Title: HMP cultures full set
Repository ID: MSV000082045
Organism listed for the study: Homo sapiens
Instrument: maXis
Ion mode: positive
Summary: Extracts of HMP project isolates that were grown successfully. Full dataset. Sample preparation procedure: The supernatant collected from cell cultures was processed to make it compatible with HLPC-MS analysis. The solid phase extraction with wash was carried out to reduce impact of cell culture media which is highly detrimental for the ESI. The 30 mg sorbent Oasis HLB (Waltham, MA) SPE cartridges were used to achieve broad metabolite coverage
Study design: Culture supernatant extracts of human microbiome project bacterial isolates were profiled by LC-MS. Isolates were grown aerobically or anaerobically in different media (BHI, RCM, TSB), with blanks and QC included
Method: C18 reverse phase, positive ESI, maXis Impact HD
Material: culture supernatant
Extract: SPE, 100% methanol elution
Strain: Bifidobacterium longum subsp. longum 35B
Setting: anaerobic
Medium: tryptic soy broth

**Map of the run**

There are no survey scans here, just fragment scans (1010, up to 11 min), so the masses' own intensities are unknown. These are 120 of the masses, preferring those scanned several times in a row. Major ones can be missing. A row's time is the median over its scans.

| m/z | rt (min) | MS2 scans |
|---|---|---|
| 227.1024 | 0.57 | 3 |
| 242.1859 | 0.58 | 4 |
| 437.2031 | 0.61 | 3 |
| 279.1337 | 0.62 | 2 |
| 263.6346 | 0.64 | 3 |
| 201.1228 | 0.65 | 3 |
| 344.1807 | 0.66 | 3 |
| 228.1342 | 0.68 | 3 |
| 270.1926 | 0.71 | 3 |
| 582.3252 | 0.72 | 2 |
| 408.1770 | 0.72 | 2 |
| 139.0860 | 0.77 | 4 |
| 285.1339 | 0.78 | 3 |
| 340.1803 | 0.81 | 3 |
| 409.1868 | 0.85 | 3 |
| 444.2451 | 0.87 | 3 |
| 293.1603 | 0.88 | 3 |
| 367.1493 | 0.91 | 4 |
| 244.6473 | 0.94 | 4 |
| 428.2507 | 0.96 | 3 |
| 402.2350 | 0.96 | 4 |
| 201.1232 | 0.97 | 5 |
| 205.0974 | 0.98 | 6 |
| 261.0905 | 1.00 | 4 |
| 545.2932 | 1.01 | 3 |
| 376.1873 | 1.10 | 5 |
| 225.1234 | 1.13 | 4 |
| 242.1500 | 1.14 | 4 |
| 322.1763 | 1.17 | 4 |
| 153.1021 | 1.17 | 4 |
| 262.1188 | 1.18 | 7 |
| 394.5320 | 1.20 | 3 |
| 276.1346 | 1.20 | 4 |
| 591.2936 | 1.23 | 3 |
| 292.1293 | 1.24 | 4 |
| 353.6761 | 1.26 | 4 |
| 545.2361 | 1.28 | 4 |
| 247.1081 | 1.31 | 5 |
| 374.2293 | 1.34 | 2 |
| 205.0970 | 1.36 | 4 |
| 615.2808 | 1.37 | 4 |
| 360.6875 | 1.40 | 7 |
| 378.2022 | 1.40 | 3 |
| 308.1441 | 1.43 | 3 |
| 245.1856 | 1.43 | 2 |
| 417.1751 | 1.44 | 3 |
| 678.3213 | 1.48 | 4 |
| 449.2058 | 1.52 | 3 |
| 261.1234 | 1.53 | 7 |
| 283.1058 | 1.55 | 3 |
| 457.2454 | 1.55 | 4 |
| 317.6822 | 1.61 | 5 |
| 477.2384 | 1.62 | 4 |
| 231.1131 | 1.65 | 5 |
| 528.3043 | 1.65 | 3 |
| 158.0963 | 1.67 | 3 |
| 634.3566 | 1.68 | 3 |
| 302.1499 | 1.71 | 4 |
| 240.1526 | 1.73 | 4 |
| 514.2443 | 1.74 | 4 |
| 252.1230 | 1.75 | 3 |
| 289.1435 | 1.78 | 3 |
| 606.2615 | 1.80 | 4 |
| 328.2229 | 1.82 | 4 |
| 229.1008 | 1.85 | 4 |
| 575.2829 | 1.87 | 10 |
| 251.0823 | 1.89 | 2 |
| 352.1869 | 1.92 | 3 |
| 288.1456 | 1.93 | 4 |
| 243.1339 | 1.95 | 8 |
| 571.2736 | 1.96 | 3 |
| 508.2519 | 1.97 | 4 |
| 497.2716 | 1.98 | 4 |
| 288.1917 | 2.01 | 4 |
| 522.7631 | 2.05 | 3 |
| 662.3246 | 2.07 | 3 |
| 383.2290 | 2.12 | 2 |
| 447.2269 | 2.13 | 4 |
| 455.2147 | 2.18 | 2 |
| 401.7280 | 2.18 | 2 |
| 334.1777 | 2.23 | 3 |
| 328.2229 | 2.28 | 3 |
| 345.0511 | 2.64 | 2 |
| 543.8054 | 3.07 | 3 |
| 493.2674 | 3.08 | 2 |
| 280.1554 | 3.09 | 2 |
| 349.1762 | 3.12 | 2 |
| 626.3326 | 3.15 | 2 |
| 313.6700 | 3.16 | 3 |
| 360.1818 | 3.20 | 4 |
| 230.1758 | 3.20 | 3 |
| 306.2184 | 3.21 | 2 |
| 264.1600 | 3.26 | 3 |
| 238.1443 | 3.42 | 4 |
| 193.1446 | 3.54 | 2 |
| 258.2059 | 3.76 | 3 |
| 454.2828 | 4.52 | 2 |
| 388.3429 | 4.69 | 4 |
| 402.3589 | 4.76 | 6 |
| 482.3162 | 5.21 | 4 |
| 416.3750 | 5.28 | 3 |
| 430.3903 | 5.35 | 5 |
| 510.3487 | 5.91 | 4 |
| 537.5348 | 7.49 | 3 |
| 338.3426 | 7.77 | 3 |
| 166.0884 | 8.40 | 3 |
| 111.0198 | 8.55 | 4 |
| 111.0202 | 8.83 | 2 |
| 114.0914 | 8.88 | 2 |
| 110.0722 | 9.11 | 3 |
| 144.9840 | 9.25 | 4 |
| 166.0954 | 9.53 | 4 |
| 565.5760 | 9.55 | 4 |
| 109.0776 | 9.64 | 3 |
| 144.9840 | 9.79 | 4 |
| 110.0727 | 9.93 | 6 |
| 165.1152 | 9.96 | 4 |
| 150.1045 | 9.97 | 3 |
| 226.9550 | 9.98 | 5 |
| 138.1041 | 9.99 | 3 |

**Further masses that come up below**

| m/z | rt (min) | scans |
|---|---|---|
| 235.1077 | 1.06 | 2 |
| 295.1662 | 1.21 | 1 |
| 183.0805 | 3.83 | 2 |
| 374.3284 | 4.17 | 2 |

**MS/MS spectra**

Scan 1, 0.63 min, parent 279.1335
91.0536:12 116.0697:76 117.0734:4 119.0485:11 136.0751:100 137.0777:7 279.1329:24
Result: [M+H]+ of tyrosyl-proline (C14H18N2O4); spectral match. NC(Cc1ccc(O)cc1)C(=O)N1CCCC1C(=O)O.
Annotated peaks:
- 279.1329 = precursor
- 136.0751 = C8H10NO+ tyrosine immonium
- 119.0485 = C8H7O+
- 116.0697 = C5H10NO2+
- 91.0536 = C7H7+ benzyl/tropylium

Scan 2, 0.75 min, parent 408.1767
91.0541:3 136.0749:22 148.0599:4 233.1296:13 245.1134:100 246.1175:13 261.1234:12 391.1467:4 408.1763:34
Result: [M+H]+ of C19H25N3O7; probably Tyr-Pro-Glu, NC(Cc1ccc(O)cc1)C(=O)N1CCCC1C(=O)NC(CCC(=O)O)C(=O)O or a near isomer.
Annotated peaks:
- 408.1763 = precursor
- 261.1234 = C14H17N2O3+
- 245.1134 = C10H17N2O5+
- 136.0749 = C8H10NO+

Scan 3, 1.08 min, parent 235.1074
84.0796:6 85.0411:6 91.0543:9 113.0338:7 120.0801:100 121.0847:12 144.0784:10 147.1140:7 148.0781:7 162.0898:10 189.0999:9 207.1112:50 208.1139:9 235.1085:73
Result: [M+H]+ of C12H14N2O3; probably CYCLO(-PHE-SER), O=C1NC(Cc2ccccc2)C(=O)NC1CO or a near isomer.
Annotated peaks:
- 235.1085 = precursor
- 207.1112 = C11H15N2O2+ loss of CO
- 162.0898 = C10H12NO+ loss of C2H3NO2
- 120.0801 = C8H10N+
- 113.0338 = C4H5N2O2+
- 91.0543 = C7H7+
- 84.0796 = C5H10N+

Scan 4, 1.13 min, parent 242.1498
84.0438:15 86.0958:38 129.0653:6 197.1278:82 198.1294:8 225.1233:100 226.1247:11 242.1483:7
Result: [M+H]+ of C11H19N3O3; a weak lead is CC(C)CC1NC(=O)C(CCC(N)=O)NC1=O or something close to it. Likely class: Carboxylic acids and derivatives.
Annotated peaks:
- 242.1483 = precursor
- 225.1233 = C11H17N2O3+ loss of NH3
- 197.1278 = C10H17N2O2+ loss of CH3NO
- 129.0653 = C5H9N2O2+
- 86.0958 = C5H12N+
- 84.0438 = C4H6NO+

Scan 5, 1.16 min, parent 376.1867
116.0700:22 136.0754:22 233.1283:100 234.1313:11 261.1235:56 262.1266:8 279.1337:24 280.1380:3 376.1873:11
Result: [M+H]+ of C19H25N3O5; probably Pro-Tyr-Pro, O=C(NC(Cc1ccc(O)cc1)C(=O)N1CCCC1C(=O)O)C1CCCN1 or a near isomer.
Annotated peaks:
- 376.1873 = precursor
- 279.1337 = C14H19N2O4+ loss of C5H7NO
- 261.1235 = C14H17N2O3+
- 233.1283 = C13H17N2O2+
- 136.0754 = C8H10NO+
- 116.0700 = C5H10NO2+

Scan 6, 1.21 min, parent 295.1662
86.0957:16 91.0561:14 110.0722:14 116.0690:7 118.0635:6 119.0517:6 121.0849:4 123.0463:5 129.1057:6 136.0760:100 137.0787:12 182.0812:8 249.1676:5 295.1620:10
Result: [M+H]+ of C15H22N2O4; a weak lead is H-Tyr-Ile-OH, CCC(C)C(NC(=O)C(N)Cc1ccc(O)cc1)C(=O)O or something close to it.
Annotated peaks:
- 295.1620 = precursor
- 182.0812 = C9H12NO3+
- 136.0760 = C8H10NO+
- 121.0849 = C5H13O3+
- 118.0635 = C8H8N+
- 86.0957 = C5H12N+

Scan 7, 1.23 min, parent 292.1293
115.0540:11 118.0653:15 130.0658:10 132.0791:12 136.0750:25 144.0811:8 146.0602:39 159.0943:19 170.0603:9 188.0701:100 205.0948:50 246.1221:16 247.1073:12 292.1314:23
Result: [M+H]+ of C14H17N3O4; probably NC(CO)C(=O)NC(Cc1c[nH]c2ccccc12)C(=O)O or a near isomer.
Annotated peaks:
- 292.1314 = precursor
- 247.1073 = C13H15N2O3+ loss of CH3NO
- 246.1221 = C13H16N3O2+ loss of CH2O2
- 188.0701 = C11H10NO2+
- 170.0603 = C11H8NO+
- 146.0602 = C9H8NO+
- 144.0811 = C10H10N+
- 136.0750 = C8H10NO+
- 130.0658 = C9H8N+
- 118.0653 = C8H8N+
- 115.0540 = C9H7+

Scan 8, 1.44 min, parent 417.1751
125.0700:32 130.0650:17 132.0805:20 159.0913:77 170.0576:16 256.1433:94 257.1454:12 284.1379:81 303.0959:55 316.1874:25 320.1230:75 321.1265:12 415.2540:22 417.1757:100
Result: [M+H]+ of C20H24N4O6; probably O=C(O)CC(NC(=O)C(Cc1c[nH]c2ccccc12)NC(=O)C1CCCN1)C(=O)O or a near isomer.
Annotated peaks:
- 417.1757 = precursor
- 320.1230 = C15H18N3O5+ loss of C5H7NO
- 316.1874 = C17H24N4O2+•
- 303.0959 = C15H15N2O5+
- 284.1379 = C16H18N3O2+
- 256.1433 = C15H18N3O+
- 159.0913 = C10H11N2+
- 132.0805 = C9H10N+
- 130.0650 = C9H8N+
- 125.0700 = C6H9N2O+

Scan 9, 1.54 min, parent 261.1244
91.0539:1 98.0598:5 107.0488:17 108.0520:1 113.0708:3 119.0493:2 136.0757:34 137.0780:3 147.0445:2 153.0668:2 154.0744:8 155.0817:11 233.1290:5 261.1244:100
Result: Neutral formula C14H16N2O3 ([M+H]+); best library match cyclo(tyrosyl-prolyl), SMILES O=C1C(Cc2ccc(O)cc2)N=C(O)C2CCCN12.
Annotated peaks:
- 261.1244 = precursor
- 233.1290 = C13H17N2O2+ loss of CO
- 155.0817 = C7H11N2O2+
- 154.0744 = C7H10N2O2+•
- 147.0445 = C9H7O2+
- 136.0757 = C8H10NO+ tyrosine immonium
- 119.0493 = C8H7O+
- 113.0708 = C5H9N2O+
- 107.0488 = C7H7O+ hydroxybenzyl
- 98.0598 = C5H8NO+
- 91.0539 = C7H7+ benzyl/tropylium

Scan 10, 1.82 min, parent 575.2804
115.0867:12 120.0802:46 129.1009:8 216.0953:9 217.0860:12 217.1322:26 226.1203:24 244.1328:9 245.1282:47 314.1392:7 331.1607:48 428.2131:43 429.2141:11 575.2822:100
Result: [M+H]+ of C27H38N6O8; probably NC(=O)CCC(NC(=O)C1CCCN1C(=O)C1CCCN1C(=O)C(N)Cc1ccccc1)C(=O)NC(CO)C(=O)O or a near isomer.
Annotated peaks:
- 575.2822 = precursor
- 428.2131 = C18H30N5O7+
- 331.1607 = C13H23N4O6+
- 245.1282 = C14H17N2O2+
- 244.1328 = C15H18NO2+
- 217.1322 = C13H17N2O+
- 217.0860 = C13H13O3+
- 216.0953 = C6H12N6O3+•
- 129.1009 = C6H13N2O+
- 120.0802 = C8H10N+
- 115.0867 = C5H11N2O+

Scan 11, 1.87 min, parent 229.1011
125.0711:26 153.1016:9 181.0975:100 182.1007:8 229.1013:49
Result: [M+H]+ of C10H16N2O2S; a weak lead is cyclo(methionylpropyl), CSCCC1NC(=O)C2CCCN2C1=O or something close to it.
Annotated peaks:
- 229.1013 = precursor
- 181.0975 = C9H13N2O2+ loss of CH4S
- 153.1016 = C8H13N2O+ loss of C2H4OS
- 125.0711 = C6H9N2O+

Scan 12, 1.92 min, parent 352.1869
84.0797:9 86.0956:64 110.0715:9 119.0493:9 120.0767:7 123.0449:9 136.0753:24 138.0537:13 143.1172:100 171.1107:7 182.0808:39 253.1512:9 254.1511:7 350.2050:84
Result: [M+H]+ of C17H25N3O5; a weak lead is Gly-Leu-Tyr, CC(C)CC(NC(=O)CN)C(=O)NC(Cc1ccc(O)cc1)C(=O)O or something close to it.
Structure candidates for C17H25N3O5 [M+H]+, most likely first:
- Gly-Leu-Tyr, CC(C)CC(NC(=O)CN)C(=O)NC(Cc1ccc(O)cc1)C(=O)O: 0.29
- Gly-Ile-Tyr, CCC(C)C(NC(=O)CN)C(=O)NC(Cc1ccc(O)cc1)C(=O)O: 0.16
- something else: 0.55
Annotated peaks:
- 182.0808 = C9H12NO3+
- 143.1172 = C7H15N2O+
- 138.0537 = C7H8NO2+
- 136.0753 = C8H10NO+
- 123.0449 = C7H7O2+
- 120.0767 = C3H10N3O2+
- 119.0493 = C8H7O+
- 110.0715 = C5H8N3+
- 86.0956 = C5H12N+
- 84.0797 = C5H10N+

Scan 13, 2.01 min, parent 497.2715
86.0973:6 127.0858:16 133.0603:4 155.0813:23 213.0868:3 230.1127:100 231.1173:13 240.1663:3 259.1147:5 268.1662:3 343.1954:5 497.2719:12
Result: [M+H]+ of C22H36N6O7; a weak lead is CCC(C)C(NC(=O)C1CCCN1C(=O)CN)C(=O)N1CCCC1C(=O)NC(CC(N)=O)C(=O)O or something close to it.
Annotated peaks:
- 497.2719 = precursor
- 343.1954 = C15H27N4O5+
- 259.1147 = C8H15N6O4+
- 230.1127 = C9H16N3O4+
- 155.0813 = C7H11N2O2+
- 133.0603 = C4H9N2O3+
- 127.0858 = C6H11N2O+
- 86.0973 = C5H12N+

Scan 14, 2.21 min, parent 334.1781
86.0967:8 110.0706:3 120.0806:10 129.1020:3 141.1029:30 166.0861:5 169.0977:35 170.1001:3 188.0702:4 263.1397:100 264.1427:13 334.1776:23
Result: [M+H]+ of C17H23N3O4; probably Ala-Pro-Phe, CC(N)C(=O)N1CCCC1C(=O)NC(Cc1ccccc1)C(=O)O or a near isomer.
Annotated peaks:
- 334.1776 = precursor
- 263.1397 = C14H19N2O3+ loss of C3H5NO
- 169.0977 = C8H13N2O2+
- 166.0861 = C9H12NO2+
- 141.1029 = C7H13N2O+
- 120.0806 = C8H10N+
- 86.0967 = C5H12N+

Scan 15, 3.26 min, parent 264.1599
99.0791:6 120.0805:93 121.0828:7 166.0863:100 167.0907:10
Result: C15H21NO3, seen as [M+H]+. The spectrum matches Phe-C6:0, CCCCCC(=O)NC(Cc1ccccc1)C(=O)O (MSI level 2).
Annotated peaks:
- 166.0863 = C9H12NO2+ loss of C6H10O
- 120.0805 = C8H10N+ phenylalanine immonium
- 99.0791 = C6H11O+

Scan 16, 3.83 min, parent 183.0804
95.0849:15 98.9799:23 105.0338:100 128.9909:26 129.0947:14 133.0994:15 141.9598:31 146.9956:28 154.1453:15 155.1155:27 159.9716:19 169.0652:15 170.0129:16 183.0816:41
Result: [M+H]+ of C13H10O; a weak lead is Benzophenone, O=C(c1ccccc1)c1ccccc1 or something close to it.

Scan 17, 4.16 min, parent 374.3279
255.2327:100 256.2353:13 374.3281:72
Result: [M]+ of C21H44NO4; probably bis(2-hydroxyethyl)-methyl-(2-tetradecanoyloxyethyl)azanium, CCCCCCCCCCCCCC(=O)OCC[N+](C)(CCO)CCO or a near isomer.
Annotated peaks:
- 374.3281 = precursor
- 255.2327 = C16H31O2+

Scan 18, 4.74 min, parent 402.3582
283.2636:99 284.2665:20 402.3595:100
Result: [M]+ of C23H48NO4; probably 2-hexadecanoyloxyethyl-bis(2-hydroxyethyl)-methylazanium, CCCCCCCCCCCCCCCC(=O)OCC[N+](C)(CCO)CCO or a near isomer.
Annotated peaks:
- 402.3595 = precursor
- 283.2636 = C18H35O2+

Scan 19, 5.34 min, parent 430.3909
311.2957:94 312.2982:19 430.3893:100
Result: [M]+ of C25H52NO4; a weak lead is bis(2-hydroxyethyl)-methyl-(2-octadecanoyloxyethyl)azanium, CCCCCCCCCCCCCCCCCC(=O)OCC[N+](C)(CCO)CCO or something close to it.
Annotated peaks:
- 430.3893 = precursor
- 311.2957 = C20H39O2+

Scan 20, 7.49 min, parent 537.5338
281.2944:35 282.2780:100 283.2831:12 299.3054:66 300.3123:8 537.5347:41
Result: [M+H]+ of C34H68N2O2; a weak lead is N-[2-(hexadecanoylamino)ethyl]hexadecanamide, CCCCCCCCCCCCCCCC(=O)NCCNC(=O)CCCCCCCCCCCCCCC or something close to it.
Annotated peaks:
- 537.5347 = precursor
- 299.3054 = C18H39N2O+
- 282.2780 = C18H36NO+
- 281.2944 = C18H37N2+

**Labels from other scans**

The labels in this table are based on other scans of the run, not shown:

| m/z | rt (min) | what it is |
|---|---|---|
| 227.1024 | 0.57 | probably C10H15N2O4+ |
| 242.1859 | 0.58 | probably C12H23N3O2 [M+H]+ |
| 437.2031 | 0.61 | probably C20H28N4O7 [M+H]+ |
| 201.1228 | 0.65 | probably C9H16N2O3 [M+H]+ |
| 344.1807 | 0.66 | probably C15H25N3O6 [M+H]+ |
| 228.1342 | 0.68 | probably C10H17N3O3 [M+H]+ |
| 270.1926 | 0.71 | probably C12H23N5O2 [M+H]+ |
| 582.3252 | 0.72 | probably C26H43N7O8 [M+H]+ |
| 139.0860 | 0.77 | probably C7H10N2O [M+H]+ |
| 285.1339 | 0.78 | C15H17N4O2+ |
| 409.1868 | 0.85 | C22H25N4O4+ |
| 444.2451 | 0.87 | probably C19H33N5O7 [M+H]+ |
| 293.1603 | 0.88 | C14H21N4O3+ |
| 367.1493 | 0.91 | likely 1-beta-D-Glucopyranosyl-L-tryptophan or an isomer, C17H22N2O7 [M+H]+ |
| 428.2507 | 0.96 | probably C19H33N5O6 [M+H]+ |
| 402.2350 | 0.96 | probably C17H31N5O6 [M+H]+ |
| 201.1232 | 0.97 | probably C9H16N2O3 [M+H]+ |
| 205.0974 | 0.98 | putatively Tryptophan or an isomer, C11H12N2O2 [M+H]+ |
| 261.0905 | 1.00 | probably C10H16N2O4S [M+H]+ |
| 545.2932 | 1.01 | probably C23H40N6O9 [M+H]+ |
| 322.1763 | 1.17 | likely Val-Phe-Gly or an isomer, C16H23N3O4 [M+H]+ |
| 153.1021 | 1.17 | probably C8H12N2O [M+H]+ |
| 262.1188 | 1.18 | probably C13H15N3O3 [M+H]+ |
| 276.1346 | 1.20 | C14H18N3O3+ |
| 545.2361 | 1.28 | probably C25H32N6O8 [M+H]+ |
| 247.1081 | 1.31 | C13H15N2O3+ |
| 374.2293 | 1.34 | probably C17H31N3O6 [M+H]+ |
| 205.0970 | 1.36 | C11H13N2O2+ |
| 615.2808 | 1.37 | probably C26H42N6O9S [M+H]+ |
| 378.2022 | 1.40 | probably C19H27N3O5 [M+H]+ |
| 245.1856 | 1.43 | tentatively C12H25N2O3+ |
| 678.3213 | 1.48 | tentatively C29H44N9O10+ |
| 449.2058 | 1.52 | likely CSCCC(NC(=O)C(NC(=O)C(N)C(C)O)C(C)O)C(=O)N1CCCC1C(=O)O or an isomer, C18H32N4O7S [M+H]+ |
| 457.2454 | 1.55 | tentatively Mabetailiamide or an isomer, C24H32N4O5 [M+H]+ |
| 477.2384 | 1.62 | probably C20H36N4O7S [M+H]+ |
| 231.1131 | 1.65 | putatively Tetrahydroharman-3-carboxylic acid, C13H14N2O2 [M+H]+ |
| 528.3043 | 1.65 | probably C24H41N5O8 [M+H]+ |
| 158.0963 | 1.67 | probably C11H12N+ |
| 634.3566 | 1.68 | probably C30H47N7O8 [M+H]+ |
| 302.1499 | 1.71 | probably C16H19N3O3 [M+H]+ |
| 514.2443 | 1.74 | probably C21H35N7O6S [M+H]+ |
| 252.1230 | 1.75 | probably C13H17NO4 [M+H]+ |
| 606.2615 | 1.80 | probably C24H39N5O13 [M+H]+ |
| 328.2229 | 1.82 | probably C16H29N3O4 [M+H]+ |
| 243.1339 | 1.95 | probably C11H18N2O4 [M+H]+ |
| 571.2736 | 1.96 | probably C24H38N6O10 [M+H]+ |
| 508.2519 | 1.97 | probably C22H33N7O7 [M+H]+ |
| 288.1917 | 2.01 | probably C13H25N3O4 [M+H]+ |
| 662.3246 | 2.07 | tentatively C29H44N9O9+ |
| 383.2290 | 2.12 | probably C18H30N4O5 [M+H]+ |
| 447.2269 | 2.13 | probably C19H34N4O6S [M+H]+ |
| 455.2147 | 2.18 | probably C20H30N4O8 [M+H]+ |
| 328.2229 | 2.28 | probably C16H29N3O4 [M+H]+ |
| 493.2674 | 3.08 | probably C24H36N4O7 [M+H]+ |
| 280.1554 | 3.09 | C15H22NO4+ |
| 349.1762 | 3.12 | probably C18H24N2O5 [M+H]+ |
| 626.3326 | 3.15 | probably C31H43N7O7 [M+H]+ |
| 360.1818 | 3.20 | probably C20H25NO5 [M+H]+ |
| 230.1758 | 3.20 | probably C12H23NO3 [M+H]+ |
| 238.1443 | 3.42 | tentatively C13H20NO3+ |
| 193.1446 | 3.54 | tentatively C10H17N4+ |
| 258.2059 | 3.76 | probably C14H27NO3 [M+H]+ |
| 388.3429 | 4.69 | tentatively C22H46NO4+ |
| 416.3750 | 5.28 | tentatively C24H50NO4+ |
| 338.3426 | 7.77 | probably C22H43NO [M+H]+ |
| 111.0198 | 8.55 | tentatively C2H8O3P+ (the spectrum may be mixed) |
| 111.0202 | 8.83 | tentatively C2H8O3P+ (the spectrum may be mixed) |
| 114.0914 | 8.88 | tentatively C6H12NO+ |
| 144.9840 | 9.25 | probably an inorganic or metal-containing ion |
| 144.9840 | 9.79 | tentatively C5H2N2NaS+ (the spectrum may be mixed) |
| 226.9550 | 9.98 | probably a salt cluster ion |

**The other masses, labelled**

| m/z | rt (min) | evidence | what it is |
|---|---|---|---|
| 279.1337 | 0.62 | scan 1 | putatively tyrosyl-proline, C14H18N2O4 [M+H]+ |
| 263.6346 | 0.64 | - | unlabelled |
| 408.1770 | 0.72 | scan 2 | likely Tyr-Pro-Glu or an isomer, C19H25N3O7 [M+H]+ |
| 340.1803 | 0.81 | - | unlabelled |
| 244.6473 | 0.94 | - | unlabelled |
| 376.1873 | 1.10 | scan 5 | likely Pro-Tyr-Pro or an isomer, C19H25N3O5 [M+H]+ |
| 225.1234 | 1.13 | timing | probably [M+H-NH3]+ of the molecule that gives 242.1500 (tentatively CC(C)CC1NC(=O)C(CCC(N)=O)NC1=O or an isomer) |
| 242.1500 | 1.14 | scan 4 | tentatively CC(C)CC1NC(=O)C(CCC(N)=O)NC1=O or an isomer, C11H19N3O3 [M+H]+ |
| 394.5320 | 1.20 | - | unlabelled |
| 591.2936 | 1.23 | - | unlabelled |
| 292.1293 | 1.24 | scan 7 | likely NC(CO)C(=O)NC(Cc1c[nH]c2ccccc12)C(=O)O or an isomer, C14H17N3O4 [M+H]+ |
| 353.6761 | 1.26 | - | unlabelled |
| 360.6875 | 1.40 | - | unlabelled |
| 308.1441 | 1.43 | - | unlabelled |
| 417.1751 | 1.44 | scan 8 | likely O=C(O)CC(NC(=O)C(Cc1c[nH]c2ccccc12)NC(=O)C1CCCN1)C(=O)O or an isomer, C20H24N4O6 [M+H]+ |
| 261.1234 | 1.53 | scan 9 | putatively cyclo(tyrosyl-prolyl), C14H16N2O3 [M+H]+ |
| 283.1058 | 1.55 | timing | probably [M+Na]+ of the molecule that gives 261.1234 (putatively cyclo(tyrosyl-prolyl)) |
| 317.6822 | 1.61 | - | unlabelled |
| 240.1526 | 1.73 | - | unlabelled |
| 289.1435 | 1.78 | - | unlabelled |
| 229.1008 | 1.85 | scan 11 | tentatively cyclo(methionylpropyl) or an isomer, C10H16N2O2S [M+H]+ |
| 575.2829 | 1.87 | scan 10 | likely NC(=O)CCC(NC(=O)C1CCCN1C(=O)C1CCCN1C(=O)C(N)Cc1ccccc1)C(=O)NC(CO)C(=O)O or an isomer, C27H38N6O8 [M+H]+ |
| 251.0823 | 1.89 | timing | probably [M+Na]+ of the molecule that gives 229.1008 (tentatively cyclo(methionylpropyl) or an isomer) |
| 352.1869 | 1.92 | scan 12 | tentatively Gly-Leu-Tyr or an isomer, C17H25N3O5 [M+H]+ |
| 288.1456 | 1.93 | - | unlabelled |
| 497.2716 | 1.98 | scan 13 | tentatively CCC(C)C(NC(=O)C1CCCN1C(=O)CN)C(=O)N1CCCC1C(=O)NC(CC(N)=O)C(=O)O or an isomer, C22H36N6O7 [M+H]+ |
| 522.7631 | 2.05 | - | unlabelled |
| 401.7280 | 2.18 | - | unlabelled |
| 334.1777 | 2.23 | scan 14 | likely Ala-Pro-Phe or an isomer, C17H23N3O4 [M+H]+ |
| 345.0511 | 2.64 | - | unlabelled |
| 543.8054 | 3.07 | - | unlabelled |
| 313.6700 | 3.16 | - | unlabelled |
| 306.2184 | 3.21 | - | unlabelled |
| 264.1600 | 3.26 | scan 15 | putatively Phe-C6:0, C15H21NO3 [M+H]+ |
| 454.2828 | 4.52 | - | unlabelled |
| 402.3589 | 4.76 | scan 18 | likely 2-hexadecanoyloxyethyl-bis(2-hydroxyethyl)-methylazanium or an isomer, C23H48NO4 [M]+, usually a lab contaminant |
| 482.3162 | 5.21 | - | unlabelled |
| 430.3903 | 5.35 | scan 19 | tentatively bis(2-hydroxyethyl)-methyl-(2-octadecanoyloxyethyl)azanium or an isomer, C25H52NO4 [M]+, usually a lab contaminant |
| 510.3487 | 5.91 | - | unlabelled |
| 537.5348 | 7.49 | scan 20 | tentatively N-[2-(hexadecanoylamino)ethyl]hexadecanamide or an isomer, C34H68N2O2 [M+H]+, usually a lab contaminant |
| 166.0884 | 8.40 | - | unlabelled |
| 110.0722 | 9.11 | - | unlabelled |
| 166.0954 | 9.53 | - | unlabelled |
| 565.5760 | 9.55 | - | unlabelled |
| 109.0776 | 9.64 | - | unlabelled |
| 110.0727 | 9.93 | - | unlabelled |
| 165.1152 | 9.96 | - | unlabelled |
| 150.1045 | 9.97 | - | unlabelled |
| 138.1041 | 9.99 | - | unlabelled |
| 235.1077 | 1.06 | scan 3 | likely CYCLO(-PHE-SER) or an isomer, C12H14N2O3 [M+H]+ |
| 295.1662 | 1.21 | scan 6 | tentatively H-Tyr-Ile-OH or an isomer, C15H22N2O4 [M+H]+ |
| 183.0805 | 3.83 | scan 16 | tentatively Benzophenone or an isomer, C13H10O [M+H]+, usually a lab contaminant |
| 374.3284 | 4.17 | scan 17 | likely bis(2-hydroxyethyl)-methyl-(2-tetradecanoyloxyethyl)azanium or an isomer, C21H44NO4 [M]+, usually a lab contaminant |

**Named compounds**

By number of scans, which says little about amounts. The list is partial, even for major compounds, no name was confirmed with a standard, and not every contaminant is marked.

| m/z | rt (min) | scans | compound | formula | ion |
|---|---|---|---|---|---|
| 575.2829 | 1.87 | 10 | likely NC(=O)CCC(NC(=O)C1CCCN1C(=O)C1CCCN1C(=O)C(N)Cc1ccccc1)C(=O)NC(CO)C(=O)O or an isomer | C27H38N6O8 | [M+H]+ |
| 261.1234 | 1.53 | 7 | putatively cyclo(tyrosyl-prolyl) | C14H16N2O3 | [M+H]+ |
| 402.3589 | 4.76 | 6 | likely 2-hexadecanoyloxyethyl-bis(2-hydroxyethyl)-methylazanium or an isomer, usually a lab contaminant | C23H48NO4 | [M]+ |
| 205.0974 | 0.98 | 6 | putatively Tryptophan or an isomer | C11H12N2O2 | [M+H]+ |
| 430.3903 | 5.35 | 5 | tentatively bis(2-hydroxyethyl)-methyl-(2-octadecanoyloxyethyl)azanium or an isomer, usually a lab contaminant | C25H52NO4 | [M]+ |
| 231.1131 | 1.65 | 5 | putatively Tetrahydroharman-3-carboxylic acid | C13H14N2O2 | [M+H]+ |
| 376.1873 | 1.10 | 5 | likely Pro-Tyr-Pro or an isomer | C19H25N3O5 | [M+H]+ |
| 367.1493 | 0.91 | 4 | likely 1-beta-D-Glucopyranosyl-L-tryptophan or an isomer | C17H22N2O7 | [M+H]+ |
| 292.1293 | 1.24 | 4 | likely NC(CO)C(=O)NC(Cc1c[nH]c2ccccc12)C(=O)O or an isomer | C14H17N3O4 | [M+H]+ |
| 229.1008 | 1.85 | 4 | tentatively cyclo(methionylpropyl) or an isomer | C10H16N2O2S | [M+H]+ |
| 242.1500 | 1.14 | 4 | tentatively CC(C)CC1NC(=O)C(CCC(N)=O)NC1=O or an isomer | C11H19N3O3 | [M+H]+ |
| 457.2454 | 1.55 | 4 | tentatively Mabetailiamide or an isomer | C24H32N4O5 | [M+H]+ |
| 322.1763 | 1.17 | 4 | likely Val-Phe-Gly or an isomer | C16H23N3O4 | [M+H]+ |
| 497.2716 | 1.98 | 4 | tentatively CCC(C)C(NC(=O)C1CCCN1C(=O)CN)C(=O)N1CCCC1C(=O)NC(CC(N)=O)C(=O)O or an isomer | C22H36N6O7 | [M+H]+ |
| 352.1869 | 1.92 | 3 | tentatively Gly-Leu-Tyr or an isomer | C17H25N3O5 | [M+H]+ |
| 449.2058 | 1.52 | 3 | likely CSCCC(NC(=O)C(NC(=O)C(N)C(C)O)C(C)O)C(=O)N1CCCC1C(=O)O or an isomer | C18H32N4O7S | [M+H]+ |
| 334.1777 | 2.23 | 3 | likely Ala-Pro-Phe or an isomer | C17H23N3O4 | [M+H]+ |
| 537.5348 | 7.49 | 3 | tentatively N-[2-(hexadecanoylamino)ethyl]hexadecanamide or an isomer, usually a lab contaminant | C34H68N2O2 | [M+H]+ |
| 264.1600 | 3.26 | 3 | putatively Phe-C6:0 | C15H21NO3 | [M+H]+ |
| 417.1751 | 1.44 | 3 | likely O=C(O)CC(NC(=O)C(Cc1c[nH]c2ccccc12)NC(=O)C1CCCN1)C(=O)O or an isomer | C20H24N4O6 | [M+H]+ |
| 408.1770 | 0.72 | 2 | likely Tyr-Pro-Glu or an isomer | C19H25N3O7 | [M+H]+ |
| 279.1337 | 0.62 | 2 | putatively tyrosyl-proline | C14H18N2O4 | [M+H]+ |
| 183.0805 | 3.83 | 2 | tentatively Benzophenone or an isomer, usually a lab contaminant | C13H10O | [M+H]+ |
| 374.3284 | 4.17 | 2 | likely bis(2-hydroxyethyl)-methyl-(2-tetradecanoyloxyethyl)azanium or an isomer, usually a lab contaminant | C21H44NO4 | [M]+ |
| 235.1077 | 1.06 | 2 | likely CYCLO(-PHE-SER) or an isomer | C12H14N2O3 | [M+H]+ |
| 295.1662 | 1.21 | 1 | tentatively H-Tyr-Ile-OH or an isomer | C15H22N2O4 | [M+H]+ |